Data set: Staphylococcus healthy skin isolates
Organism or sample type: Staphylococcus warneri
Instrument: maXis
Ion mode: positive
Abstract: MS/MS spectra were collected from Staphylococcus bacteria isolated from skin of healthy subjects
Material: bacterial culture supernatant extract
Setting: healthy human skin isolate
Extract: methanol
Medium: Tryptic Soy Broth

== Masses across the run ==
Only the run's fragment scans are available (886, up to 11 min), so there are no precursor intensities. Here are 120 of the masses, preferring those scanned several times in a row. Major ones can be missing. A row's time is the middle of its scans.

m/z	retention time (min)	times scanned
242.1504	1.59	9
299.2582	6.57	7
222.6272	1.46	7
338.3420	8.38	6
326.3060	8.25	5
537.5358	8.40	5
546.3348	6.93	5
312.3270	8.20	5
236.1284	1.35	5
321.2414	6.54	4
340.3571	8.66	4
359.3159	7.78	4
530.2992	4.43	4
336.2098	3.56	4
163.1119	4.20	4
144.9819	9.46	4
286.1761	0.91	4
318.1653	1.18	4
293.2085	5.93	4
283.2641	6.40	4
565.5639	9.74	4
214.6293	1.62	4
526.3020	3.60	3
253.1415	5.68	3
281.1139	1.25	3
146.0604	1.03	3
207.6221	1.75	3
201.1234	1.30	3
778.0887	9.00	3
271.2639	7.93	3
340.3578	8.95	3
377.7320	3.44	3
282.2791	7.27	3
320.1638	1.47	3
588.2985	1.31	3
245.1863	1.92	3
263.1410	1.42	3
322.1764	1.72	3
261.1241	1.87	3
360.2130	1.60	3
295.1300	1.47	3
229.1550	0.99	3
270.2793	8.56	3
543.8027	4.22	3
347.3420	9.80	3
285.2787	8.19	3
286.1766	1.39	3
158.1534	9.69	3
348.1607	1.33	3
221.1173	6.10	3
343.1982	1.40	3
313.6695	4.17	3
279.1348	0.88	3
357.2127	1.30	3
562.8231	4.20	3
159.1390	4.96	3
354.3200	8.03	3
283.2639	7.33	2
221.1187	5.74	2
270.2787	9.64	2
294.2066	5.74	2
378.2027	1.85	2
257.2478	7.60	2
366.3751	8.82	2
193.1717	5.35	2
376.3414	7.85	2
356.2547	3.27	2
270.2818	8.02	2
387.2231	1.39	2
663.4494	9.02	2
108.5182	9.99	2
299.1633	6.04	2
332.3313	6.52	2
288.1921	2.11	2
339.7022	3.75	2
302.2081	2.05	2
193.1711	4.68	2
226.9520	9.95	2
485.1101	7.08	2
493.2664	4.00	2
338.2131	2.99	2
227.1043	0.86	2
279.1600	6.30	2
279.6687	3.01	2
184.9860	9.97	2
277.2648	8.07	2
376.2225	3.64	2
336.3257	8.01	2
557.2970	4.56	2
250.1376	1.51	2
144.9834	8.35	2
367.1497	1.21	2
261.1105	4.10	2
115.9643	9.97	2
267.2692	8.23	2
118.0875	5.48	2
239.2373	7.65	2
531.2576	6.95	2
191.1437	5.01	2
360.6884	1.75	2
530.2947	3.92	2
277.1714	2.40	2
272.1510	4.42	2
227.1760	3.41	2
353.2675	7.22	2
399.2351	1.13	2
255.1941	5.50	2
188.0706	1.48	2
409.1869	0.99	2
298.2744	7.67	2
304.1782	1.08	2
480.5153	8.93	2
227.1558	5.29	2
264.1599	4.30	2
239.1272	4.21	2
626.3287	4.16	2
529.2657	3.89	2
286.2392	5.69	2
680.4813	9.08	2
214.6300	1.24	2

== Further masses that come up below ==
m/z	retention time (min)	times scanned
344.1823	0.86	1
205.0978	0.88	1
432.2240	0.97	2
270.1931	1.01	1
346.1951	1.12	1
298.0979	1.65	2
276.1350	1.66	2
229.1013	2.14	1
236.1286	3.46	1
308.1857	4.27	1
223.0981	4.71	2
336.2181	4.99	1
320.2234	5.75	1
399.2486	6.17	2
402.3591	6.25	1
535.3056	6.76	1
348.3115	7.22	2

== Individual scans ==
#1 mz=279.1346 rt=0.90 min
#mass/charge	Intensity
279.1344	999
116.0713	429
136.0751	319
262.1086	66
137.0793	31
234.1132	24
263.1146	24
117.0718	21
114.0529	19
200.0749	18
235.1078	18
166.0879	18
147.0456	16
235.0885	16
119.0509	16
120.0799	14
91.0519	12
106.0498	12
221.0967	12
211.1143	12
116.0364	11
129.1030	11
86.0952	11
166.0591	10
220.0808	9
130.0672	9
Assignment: Formula C14H18N2O4, ion [M+H]+. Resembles tyrosyl-proline (C(=O)(O)C1CCCN1C(=O)C(N)Cc1ccc(O)cc1) but not peak for peak; possibly an isomer. (Organic acids and derivatives / Carboxylic acids and derivatives).
Peaks:
- 279.1344: C14H19N2O4+ precursor
- 262.1086: C14H16NO4+ loss of NH3
- 234.1132: C13H16NO3+ loss of CH3NO
- 147.0456: C9H7O2+
- 136.0751: C8H10NO+
- 120.0799: C8H10N+
- 116.0713: C5H10NO2+
- 114.0529: C5H8NO2+
- 91.0519: C2H7N2O2+
- 86.0952: C5H12N+

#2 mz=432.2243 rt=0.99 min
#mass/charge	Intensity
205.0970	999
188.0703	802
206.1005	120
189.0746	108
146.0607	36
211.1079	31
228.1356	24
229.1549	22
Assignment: [M+H]+ of C21H29N5O5; a weak lead is CC(C)CC(NC(=O)C(N)CC(N)=O)C(=O)NC(Cc1c[nH]c2ccccc12)C(=O)O or something close to it. Confidence 0.52. Class: Polypeptides.
Peaks:
- 205.0970: C11H13N2O2+
- 188.0703: C11H10NO2+
Ranked candidates for C21H29N5O5 [M+H]+:
- CC(C)CC(NC(=O)C(N)CC(N)=O)C(=O)NC(Cc1c[nH]c2ccccc12)C(=O)O, p=23%
- CCC(C)C(NC(=O)C(N)CC(N)=O)C(=O)NC(Cc1c[nH]c2ccccc12)C(=O)O, p=7%
- other, p=70%

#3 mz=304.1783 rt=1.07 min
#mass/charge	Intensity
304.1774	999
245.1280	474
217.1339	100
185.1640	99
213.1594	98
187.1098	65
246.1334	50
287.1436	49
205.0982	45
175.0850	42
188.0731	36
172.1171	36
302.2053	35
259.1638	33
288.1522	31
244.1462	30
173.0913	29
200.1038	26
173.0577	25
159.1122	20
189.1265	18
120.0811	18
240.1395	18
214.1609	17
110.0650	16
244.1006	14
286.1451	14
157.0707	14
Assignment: [M+H]+ of C15H21N5O2; a weak lead is N=C(N)NCCCC1NC(=O)C(Cc2ccccc2)NC1=O or something close to it. Confidence 0.62.
Peaks:
- 304.1774: C15H22N5O2+ precursor
- 245.1280: C14H17N2O2+ loss of CH5N3
- 244.1462: C14H18N3O+ loss of CH4N2O
- 217.1339: C13H17N2O+ loss of C2H5N3O
- 205.0982: C11H13N2O2+ loss of C4H9N3
- 172.1171: C6H14N5O+
- 159.1122: C7H15N2O2+

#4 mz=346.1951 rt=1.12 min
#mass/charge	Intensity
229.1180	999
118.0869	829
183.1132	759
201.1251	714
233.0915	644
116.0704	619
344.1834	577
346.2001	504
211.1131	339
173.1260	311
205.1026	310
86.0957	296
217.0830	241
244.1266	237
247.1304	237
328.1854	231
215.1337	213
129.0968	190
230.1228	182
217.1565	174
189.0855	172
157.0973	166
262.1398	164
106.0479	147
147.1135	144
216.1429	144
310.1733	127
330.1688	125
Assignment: [M+H]+ of C15H27N3O6; a weak lead is Glu-Val-Val, CC(C)C(NC(=O)C(NC(=O)C(N)CCC(=O)O)C(C)C)C(=O)O or something close to it. Confidence 0.50.
Peaks:
- 346.2001: C15H28N3O6+ precursor
- 330.1688: C14H24N3O6+ loss of CH4
- 328.1854: C15H26N3O5+ loss of H2O
- 310.1733: C15H24N3O4+ loss of 2 H2O
- 262.1398: C10H20N3O5+ loss of C5H8O
- 247.1304: C10H19N2O5+ loss of C5H9NO
- 244.1266: C10H18N3O4+
- 233.0915: C12H13N2O3+
- 229.1180: C10H17N2O4+
- 189.0855: C7H13N2O4+
- 183.1132: C9H15N2O2+
- 157.0973: C7H13N2O2+
- 147.1135: C6H15N2O2+
- 118.0869: C5H12NO2+
- 116.0704: C5H10NO2+
- 106.0479: C3H8NO3+
- 86.0957: C5H12N+
Ranked candidates for C15H27N3O6 [M+H]+:
- Glu-Val-Val, CC(C)C(NC(=O)C(NC(=O)C(N)CCC(=O)O)C(C)C)C(=O)O, p=36%
- other, p=64%

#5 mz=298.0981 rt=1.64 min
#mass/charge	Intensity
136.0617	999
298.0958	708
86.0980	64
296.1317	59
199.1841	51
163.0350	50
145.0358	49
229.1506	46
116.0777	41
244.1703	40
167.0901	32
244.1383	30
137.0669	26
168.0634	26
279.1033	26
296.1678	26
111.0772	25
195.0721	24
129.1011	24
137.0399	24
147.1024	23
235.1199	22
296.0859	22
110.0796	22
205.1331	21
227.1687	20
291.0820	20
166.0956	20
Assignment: Tentatively 5'-methylthioadenosine, CSCC1OC(n2cnc3c(N)ncnc32)C(O)C1O (C11H15N5O3S, [M+H]+). A better scan would help confirm this. Confidence 0.52.
Peaks:
- 298.0958: C11H16N5O3S+ precursor
- 136.0617: C5H6N5+
- 86.0980: C5H12N+
Ranked candidates for C11H15N5O3S [M+H]+:
- 5'-methylthioadenosine, CSCC1OC(n2cnc3c(N)ncnc32)C(O)C1O, p=52%
- CSC1C(O)C(CO)OC1n1cnc2c(N)ncnc21, p=13%
- CC1(n2cnc3c(N)ncnc32)OC(CO)C(O)C1S, p=4%
- CC(O)C1OC(n2cnc3c(N)ncnc32)C(S)C1O, p=3%
- other, p=28%

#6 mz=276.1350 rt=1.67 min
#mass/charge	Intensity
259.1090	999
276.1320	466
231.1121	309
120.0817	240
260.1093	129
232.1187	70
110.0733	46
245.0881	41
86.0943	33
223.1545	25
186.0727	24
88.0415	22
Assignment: [M+H]+ of C14H17N3O3; a weak lead is Cyclo(S-Phe-S-Gln), NC(=O)CCC1NC(=O)C(Cc2ccccc2)NC1=O or something close to it. Confidence 0.63. Class: Carboxylic acids and derivatives.
Peaks:
- 276.1320: C14H18N3O3+ precursor
- 259.1090: C14H15N2O3+ loss of NH3
- 231.1121: C13H15N2O2+ loss of CH3NO
- 120.0817: C8H10N+

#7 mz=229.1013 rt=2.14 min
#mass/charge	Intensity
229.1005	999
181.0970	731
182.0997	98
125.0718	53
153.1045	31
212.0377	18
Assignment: [M+H]+ of C10H16N2O2S; a weak lead is cyclo(methionylpropyl), CSCCC1NC(=O)C2CCCN2C1=O or something close to it. Confidence 0.59.
Peaks:
- 229.1005: C10H17N2O2S+ precursor
- 181.0970: C9H13N2O2+ loss of CH4S
- 125.0718: C6H9N2O+

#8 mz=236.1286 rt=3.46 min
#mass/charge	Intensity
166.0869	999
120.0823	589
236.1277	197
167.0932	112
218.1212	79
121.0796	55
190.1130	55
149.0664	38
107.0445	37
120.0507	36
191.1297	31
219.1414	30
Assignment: Tentatively Phe-C4:0, CCCC(=O)NC(Cc1ccccc1)C(=O)O (C13H17NO3, [M+H]+). Confidence 0.52. Class: Carboxylic acids and derivatives.
Peaks:
- 236.1277: C13H18NO3+ precursor
- 166.0869: C9H12NO2+ loss of C4H6O
- 120.0823: C8H10N+
Ranked candidates for C13H17NO3 [M+H]+:
- Phe-C4:0, CCCC(=O)NC(Cc1ccccc1)C(=O)O, p=52%
- 2-(2-methylpropanoylamino)-3-phenylpropanoic acid, CC(C)C(=O)NC(Cc1ccccc1)C(=O)O, p=18%
- other, p=30%

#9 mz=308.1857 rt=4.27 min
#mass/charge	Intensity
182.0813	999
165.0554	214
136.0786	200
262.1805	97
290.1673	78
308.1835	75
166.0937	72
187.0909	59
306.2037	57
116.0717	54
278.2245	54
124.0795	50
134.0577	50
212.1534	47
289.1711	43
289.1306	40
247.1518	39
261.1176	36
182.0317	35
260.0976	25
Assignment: Tentatively Tyr-C8:0, CCCCCCCC(=O)NC(Cc1ccc(O)cc1)C(=O)O (C17H25NO4, [M+H]+). Confidence 0.52. Class: Carboxylic acids and derivatives.
Peaks:
- 308.1835: C17H26NO4+ precursor
- 262.1805: C16H24NO2+ loss of CH2O2
- 182.0813: C9H12NO3+
- 165.0554: C9H9O3+
- 116.0717: C5H10NO2+
Ranked candidates for C17H25NO4 [M+H]+:
- Tyr-C8:0, CCCCCCCC(=O)NC(Cc1ccc(O)cc1)C(=O)O, p=52%
- CCCCCCCC(=O)NC(Cc1cccc(O)c1)C(=O)O (in silico), p=3%
- other, p=45%

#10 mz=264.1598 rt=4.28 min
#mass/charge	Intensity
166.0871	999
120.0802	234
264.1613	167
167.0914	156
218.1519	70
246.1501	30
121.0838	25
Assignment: Level 3: C15H21NO3 | [M+H]+ | Phe-C6:0 or isomer | CCCCCC(=O)NC(Cc1ccccc1)C(=O)O.
Peaks:
- 264.1613: C15H22NO3+ precursor
- 218.1519: C14H20NO+ loss of CH2O2
- 166.0871: C9H12NO2+ loss of C6H10O
- 120.0802: C8H10N+

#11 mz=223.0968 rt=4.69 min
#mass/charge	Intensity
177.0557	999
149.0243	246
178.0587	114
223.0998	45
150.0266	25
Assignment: [M+H]+ of C12H14O4: Diethyl phthalate, CCOC(=O)c1ccccc1C(=O)OCC. Confidence 0.95.
Peaks:
- 177.0557: C10H9O3+ loss of C2H6O
- 149.0243: C8H5O3+ loss of C4H10O
Ranked candidates for C12H14O4 [M+H]+:
- Diethyl phthalate, CCOC(=O)c1ccccc1C(=O)OCC, p=95%
- other, p=5%

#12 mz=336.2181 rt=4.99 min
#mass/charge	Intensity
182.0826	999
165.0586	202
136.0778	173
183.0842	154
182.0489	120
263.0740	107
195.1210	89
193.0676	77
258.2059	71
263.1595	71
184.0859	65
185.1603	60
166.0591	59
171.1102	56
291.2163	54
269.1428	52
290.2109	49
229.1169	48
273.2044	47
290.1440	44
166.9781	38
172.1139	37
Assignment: Tentatively C10:0 N-Acyl Tyrosine, CCCCCCCCCC(=O)NC(Cc1ccc(O)cc1)C(=O)O (C19H29NO4, [M+H]+). Confidence 0.68. Class: Carboxylic acids and derivatives.
Peaks:
- 290.2109: C18H28NO2+ loss of CH2O2
- 182.0826: C9H12NO3+
Ranked candidates for C19H29NO4 [M+H]+:
- C10:0 N-Acyl Tyrosine, CCCCCCCCCC(=O)NC(Cc1ccc(O)cc1)C(=O)O, p=68%
- other, p=32%

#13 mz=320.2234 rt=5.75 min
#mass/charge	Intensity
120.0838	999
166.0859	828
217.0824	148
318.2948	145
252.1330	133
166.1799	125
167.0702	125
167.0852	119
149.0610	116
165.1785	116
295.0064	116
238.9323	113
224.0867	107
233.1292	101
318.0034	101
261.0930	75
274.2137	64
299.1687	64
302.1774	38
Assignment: Tentatively Phe-C10:0, CCCCCCCCCC(=O)NC(Cc1ccccc1)C(=O)O (C19H29NO3, [M+H]+). Much of the strong signal is not assigned to this ion.

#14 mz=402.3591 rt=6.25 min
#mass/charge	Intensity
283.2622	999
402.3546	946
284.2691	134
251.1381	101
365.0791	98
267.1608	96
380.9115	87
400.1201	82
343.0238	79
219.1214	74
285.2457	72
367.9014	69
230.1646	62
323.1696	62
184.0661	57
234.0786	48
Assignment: [M]+ of C23H48NO4; a weak lead is 2-hexadecanoyloxyethyl-bis(2-hydroxyethyl)-methylazanium, CCCCCCCCCCCCCCCC(=O)OCC[N+](C)(CCO)CCO or something close to it. A better scan would help confirm this. Confidence 0.64.
Peaks:
- 402.3546: C23H48NO4+ precursor
- 283.2622: C18H35O2+

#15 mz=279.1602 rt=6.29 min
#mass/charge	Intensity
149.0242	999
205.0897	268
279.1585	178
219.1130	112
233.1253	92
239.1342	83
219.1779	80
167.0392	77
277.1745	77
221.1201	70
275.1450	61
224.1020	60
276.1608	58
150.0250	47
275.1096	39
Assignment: [M+H]+ of C16H22O4; a weak lead is Dibutyl phthalate, CCCCOC(=O)c1ccccc1C(=O)OCCCC or something close to it. Confidence 0.60. Class: Benzene and substituted derivatives.
Peaks:
- 279.1585: C16H23O4+ precursor
- 149.0242: C8H5O3+
Ranked candidates for C16H22O4 [M+H]+:
- Dibutyl phthalate, CCCCOC(=O)c1ccccc1C(=O)OCCCC, p=39%
- Diisobutyl phthalate, CC(C)COC(=O)c1ccccc1C(=O)OCC(C)C, p=4%
- other, p=57%

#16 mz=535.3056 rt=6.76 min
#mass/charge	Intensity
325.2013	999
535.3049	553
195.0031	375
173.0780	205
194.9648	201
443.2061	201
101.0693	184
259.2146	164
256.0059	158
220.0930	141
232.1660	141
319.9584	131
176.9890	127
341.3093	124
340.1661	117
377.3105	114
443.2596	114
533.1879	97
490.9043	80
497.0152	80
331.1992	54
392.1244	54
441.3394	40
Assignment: Tentatively the lipid LPG 18:0 (C24H49O9P, [M+Na]+). A better scan would help confirm this. Confidence 0.60.
Peaks:
- 535.3049: C24H49NaO9P+ precursor
- 325.2013: C16H30NaO5+
- 194.9648: C2H5NaO7P+
- 173.0780: C6H14NaO4+

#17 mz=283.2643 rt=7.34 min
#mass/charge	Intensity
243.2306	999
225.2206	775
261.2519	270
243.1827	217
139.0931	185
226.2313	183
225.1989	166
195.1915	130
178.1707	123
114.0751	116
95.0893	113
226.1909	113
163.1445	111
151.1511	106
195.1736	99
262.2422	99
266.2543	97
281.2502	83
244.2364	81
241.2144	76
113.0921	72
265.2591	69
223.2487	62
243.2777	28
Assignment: Tentatively the lipid FA 18:1 (C18H34O2, [M+H]+). A better scan would help confirm this. Confidence 0.50.
Peaks:
- 243.2306: C15H31O2+ loss of C3H4
- 241.2144: C15H29O2+ loss of C3H6
- 225.2206: C15H29O+ loss of C3H6O
- 195.1736: C13H23O+ loss of C5H12O

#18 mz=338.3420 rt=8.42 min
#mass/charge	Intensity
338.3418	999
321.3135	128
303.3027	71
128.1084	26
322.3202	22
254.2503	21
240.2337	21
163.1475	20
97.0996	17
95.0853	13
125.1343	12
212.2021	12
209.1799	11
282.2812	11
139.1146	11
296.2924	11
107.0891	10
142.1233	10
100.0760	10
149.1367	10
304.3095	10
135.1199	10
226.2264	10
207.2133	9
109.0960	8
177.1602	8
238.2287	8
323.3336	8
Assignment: Likely the lipid FA 22:1 amide (C22H43NO, [M+H]+). Confidence 0.89.
Peaks:
- 338.3418: C22H44NO+ precursor
- 321.3135: C22H41O+ loss of NH3
- 303.3027: C22H39+ loss of H2O + NH3
- 296.2924: C19H38NO+ loss of C3H6
- 282.2812: C18H36NO+ loss of C4H8
- 254.2503: C16H32NO+ loss of C6H12
- 240.2337: C15H30NO+ loss of C7H14
- 212.2021: C13H26NO+
- 163.1475: C12H19+
- 142.1233: C8H16NO+
- 128.1084: C7H14NO+
- 100.0760: C5H10NO+
- 97.0996: C7H13+
- 95.0853: C7H11+

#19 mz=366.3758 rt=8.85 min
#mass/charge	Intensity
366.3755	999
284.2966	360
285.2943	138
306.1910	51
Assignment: Tentatively the lipid FA 24:1 amide (C24H47NO, [M+H]+). A better scan would help confirm this. Confidence 0.68.
Peaks:
- 366.3755: C24H48NO+ precursor
- 284.2966: C18H38NO+ loss of C6H10

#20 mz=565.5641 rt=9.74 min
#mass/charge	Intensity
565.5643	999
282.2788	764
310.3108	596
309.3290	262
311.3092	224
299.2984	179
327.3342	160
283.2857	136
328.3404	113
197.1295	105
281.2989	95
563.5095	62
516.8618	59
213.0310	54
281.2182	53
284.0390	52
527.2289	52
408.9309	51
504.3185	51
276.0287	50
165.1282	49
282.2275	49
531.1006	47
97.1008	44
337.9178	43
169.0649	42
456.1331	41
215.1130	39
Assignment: Likely N-[2-(hexadecanoylamino)ethyl]octadecanamide, CCCCCCCCCCCCCCCCCC(=O)NCCNC(=O)CCCCCCCCCCCCCCC or a close isomer (C36H72N2O2, [M+H]+). Confidence 0.74. Class: Fatty Acyls.
Peaks:
- 565.5643: C36H73N2O2+ precursor
- 327.3342: C20H43N2O+
- 310.3108: C20H40NO+
- 309.3290: C20H41N2+
- 282.2788: C18H36NO+
- 165.1282: C11H17O+
- 97.1008: C7H13+

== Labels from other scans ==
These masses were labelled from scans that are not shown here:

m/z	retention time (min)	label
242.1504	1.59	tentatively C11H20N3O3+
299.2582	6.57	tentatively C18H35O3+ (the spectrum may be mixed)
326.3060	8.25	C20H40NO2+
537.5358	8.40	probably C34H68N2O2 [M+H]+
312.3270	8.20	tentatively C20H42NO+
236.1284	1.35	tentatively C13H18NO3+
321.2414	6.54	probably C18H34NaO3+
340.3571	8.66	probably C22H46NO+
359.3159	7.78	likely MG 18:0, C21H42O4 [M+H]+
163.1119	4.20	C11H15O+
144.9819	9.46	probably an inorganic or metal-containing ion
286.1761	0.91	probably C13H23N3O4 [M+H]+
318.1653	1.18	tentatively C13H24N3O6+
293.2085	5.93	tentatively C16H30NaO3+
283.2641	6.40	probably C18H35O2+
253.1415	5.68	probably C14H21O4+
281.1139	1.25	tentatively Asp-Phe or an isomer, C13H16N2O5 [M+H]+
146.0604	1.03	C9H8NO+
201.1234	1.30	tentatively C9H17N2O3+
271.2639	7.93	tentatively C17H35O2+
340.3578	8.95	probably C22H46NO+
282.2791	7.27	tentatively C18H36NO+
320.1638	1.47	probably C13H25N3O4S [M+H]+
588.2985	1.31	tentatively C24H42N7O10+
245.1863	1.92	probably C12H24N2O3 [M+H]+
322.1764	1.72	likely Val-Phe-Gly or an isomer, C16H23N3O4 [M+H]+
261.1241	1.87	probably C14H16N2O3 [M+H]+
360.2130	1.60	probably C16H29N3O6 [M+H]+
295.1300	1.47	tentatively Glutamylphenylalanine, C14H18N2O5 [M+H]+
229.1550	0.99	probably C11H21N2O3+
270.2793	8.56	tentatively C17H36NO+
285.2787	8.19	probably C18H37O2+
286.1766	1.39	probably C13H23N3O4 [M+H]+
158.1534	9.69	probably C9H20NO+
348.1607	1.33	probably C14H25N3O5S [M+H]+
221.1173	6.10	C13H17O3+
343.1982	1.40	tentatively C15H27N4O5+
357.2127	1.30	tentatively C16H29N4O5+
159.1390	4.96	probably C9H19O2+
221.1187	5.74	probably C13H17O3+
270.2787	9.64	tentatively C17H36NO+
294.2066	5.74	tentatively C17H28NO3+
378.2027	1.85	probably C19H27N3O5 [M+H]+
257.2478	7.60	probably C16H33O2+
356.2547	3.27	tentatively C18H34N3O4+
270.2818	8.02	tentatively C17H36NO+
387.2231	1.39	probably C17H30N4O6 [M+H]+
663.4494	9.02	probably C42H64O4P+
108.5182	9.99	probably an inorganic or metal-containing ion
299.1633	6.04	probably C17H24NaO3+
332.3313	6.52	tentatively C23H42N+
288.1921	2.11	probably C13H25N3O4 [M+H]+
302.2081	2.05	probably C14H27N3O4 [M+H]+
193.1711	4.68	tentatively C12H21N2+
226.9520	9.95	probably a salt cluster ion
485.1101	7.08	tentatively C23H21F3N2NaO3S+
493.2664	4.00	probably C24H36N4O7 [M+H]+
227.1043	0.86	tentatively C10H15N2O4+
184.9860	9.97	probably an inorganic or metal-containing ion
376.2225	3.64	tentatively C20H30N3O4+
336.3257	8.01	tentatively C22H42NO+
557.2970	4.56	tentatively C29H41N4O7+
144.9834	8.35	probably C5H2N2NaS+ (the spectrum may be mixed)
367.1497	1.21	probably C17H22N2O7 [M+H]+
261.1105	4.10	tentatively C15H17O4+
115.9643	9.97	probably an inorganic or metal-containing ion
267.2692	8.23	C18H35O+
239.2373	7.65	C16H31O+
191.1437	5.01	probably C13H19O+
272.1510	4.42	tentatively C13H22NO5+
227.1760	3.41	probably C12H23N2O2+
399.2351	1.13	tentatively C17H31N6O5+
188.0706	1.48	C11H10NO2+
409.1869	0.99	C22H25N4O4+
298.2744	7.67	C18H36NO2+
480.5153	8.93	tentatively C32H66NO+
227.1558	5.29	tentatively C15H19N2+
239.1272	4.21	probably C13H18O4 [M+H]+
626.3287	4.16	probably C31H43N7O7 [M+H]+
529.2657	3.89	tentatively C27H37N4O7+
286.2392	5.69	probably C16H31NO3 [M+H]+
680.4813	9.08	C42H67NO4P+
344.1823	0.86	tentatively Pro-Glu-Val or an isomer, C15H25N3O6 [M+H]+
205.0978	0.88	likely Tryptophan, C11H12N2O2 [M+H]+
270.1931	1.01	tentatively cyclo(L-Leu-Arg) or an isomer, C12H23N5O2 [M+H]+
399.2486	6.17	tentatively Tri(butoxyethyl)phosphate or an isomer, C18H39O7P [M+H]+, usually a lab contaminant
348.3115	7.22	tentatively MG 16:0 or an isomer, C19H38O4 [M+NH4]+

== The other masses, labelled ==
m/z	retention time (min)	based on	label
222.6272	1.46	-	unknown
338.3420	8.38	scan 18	likely FA 22:1 amide, C22H43NO [M+H]+, usually a lab contaminant
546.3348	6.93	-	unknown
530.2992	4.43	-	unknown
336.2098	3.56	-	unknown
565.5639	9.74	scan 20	likely N-[2-(hexadecanoylamino)ethyl]octadecanamide or an isomer, C36H72N2O2 [M+H]+, usually a lab contaminant
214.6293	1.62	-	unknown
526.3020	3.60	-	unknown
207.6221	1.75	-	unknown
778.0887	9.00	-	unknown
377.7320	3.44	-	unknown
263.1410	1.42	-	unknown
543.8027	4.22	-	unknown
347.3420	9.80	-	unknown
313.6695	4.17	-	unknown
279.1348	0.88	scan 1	tentatively tyrosyl-proline or an isomer, C14H18N2O4 [M+H]+
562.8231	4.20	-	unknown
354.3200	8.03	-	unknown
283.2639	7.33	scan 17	tentatively FA 18:1, C18H34O2 [M+H]+
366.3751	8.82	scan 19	tentatively FA 24:1 amide, C24H47NO [M+H]+, usually a lab contaminant
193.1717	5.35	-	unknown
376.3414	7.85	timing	probably [M+NH4]+ of the molecule that gives 359.3159 (likely MG 18:0)
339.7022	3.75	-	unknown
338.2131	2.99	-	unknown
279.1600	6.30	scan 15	tentatively Dibutyl phthalate or an isomer, C16H22O4 [M+H]+, usually a lab contaminant
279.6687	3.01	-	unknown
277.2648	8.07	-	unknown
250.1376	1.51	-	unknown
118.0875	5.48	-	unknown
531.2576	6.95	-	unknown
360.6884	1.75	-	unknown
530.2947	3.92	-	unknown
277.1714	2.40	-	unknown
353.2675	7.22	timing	probably [M+Na]+ of the molecule that gives 348.3115 (tentatively MG 16:0 or an isomer)
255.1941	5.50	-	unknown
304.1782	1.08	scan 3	tentatively N=C(N)NCCCC1NC(=O)C(Cc2ccccc2)NC1=O or an isomer, C15H21N5O2 [M+H]+
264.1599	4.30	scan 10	tentatively Phe-C6:0 or an isomer, C15H21NO3 [M+H]+
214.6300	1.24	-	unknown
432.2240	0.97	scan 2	tentatively CC(C)CC(NC(=O)C(N)CC(N)=O)C(=O)NC(Cc1c[nH]c2ccccc12)C(=O)O or an isomer, C21H29N5O5 [M+H]+
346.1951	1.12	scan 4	tentatively Glu-Val-Val or an isomer, C15H27N3O6 [M+H]+
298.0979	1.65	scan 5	tentatively 5'-methylthioadenosine, C11H15N5O3S [M+H]+
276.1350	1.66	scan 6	tentatively Cyclo(S-Phe-S-Gln) or an isomer, C14H17N3O3 [M+H]+
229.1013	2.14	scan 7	tentatively cyclo(methionylpropyl) or an isomer, C10H16N2O2S [M+H]+
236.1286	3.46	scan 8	tentatively Phe-C4:0, C13H17NO3 [M+H]+
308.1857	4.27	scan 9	tentatively Tyr-C8:0, C17H25NO4 [M+H]+
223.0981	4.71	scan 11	Diethyl phthalate, C12H14O4 [M+H]+, usually a lab contaminant
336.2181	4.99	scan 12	tentatively C10:0 N-Acyl Tyrosine, C19H29NO4 [M+H]+
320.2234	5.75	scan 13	tentatively Phe-C10:0, C19H29NO3 [M+H]+ (the spectrum may be mixed)
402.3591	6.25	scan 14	tentatively 2-hexadecanoyloxyethyl-bis(2-hydroxyethyl)-methylazanium or an isomer, C23H48NO4 [M]+, usually a lab contaminant
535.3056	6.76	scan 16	tentatively LPG 18:0, C24H49O9P [M+Na]+

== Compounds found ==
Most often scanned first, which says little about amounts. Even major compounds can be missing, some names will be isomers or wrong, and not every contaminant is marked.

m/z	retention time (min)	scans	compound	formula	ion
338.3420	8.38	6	likely FA 22:1 amide, usually a lab contaminant	C22H43NO	[M+H]+
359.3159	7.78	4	likely MG 18:0	C21H42O4	[M+H]+
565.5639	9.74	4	likely N-[2-(hexadecanoylamino)ethyl]octadecanamide or an isomer, usually a lab contaminant	C36H72N2O2	[M+H]+
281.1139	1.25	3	tentatively Asp-Phe or an isomer	C13H16N2O5	[M+H]+
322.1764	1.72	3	likely Val-Phe-Gly or an isomer	C16H23N3O4	[M+H]+
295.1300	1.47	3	tentatively Glutamylphenylalanine	C14H18N2O5	[M+H]+
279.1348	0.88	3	tentatively tyrosyl-proline or an isomer	C14H18N2O4	[M+H]+
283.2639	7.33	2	tentatively FA 18:1	C18H34O2	[M+H]+
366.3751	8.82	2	tentatively FA 24:1 amide, usually a lab contaminant	C24H47NO	[M+H]+
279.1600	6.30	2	tentatively Dibutyl phthalate or an isomer, usually a lab contaminant	C16H22O4	[M+H]+
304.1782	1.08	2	tentatively N=C(N)NCCCC1NC(=O)C(Cc2ccccc2)NC1=O or an isomer	C15H21N5O2	[M+H]+
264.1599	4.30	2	tentatively Phe-C6:0 or an isomer	C15H21NO3	[M+H]+
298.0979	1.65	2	tentatively 5'-methylthioadenosine	C11H15N5O3S	[M+H]+
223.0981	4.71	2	Diethyl phthalate, usually a lab contaminant	C12H14O4	[M+H]+
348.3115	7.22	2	tentatively MG 16:0 or an isomer	C19H38O4	[M+NH4]+
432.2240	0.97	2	tentatively CC(C)CC(NC(=O)C(N)CC(N)=O)C(=O)NC(Cc1c[nH]c2ccccc12)C(=O)O or an isomer	C21H29N5O5	[M+H]+
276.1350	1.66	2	tentatively Cyclo(S-Phe-S-Gln) or an isomer	C14H17N3O3	[M+H]+
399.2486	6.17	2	tentatively Tri(butoxyethyl)phosphate or an isomer, usually a lab contaminant	C18H39O7P	[M+H]+
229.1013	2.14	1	tentatively cyclo(methionylpropyl) or an isomer	C10H16N2O2S	[M+H]+
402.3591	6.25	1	tentatively 2-hexadecanoyloxyethyl-bis(2-hydroxyethyl)-methylazanium or an isomer, usually a lab contaminant	C23H48NO4	[M]+
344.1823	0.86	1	tentatively Pro-Glu-Val or an isomer	C15H25N3O6	[M+H]+
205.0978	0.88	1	likely Tryptophan	C11H12N2O2	[M+H]+
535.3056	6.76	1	tentatively LPG 18:0	C24H49O9P	[M+Na]+
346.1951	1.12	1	tentatively Glu-Val-Val or an isomer	C15H27N3O6	[M+H]+
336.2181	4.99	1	tentatively C10:0 N-Acyl Tyrosine	C19H29NO4	[M+H]+
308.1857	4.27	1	tentatively Tyr-C8:0	C17H25NO4	[M+H]+
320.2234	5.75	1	tentatively Phe-C10:0 (the spectrum may be mixed)	C19H29NO3	[M+H]+
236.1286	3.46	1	tentatively Phe-C4:0	C13H17NO3	[M+H]+
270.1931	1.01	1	tentatively cyclo(L-Leu-Arg) or an isomer	C12H23N5O2	[M+H]+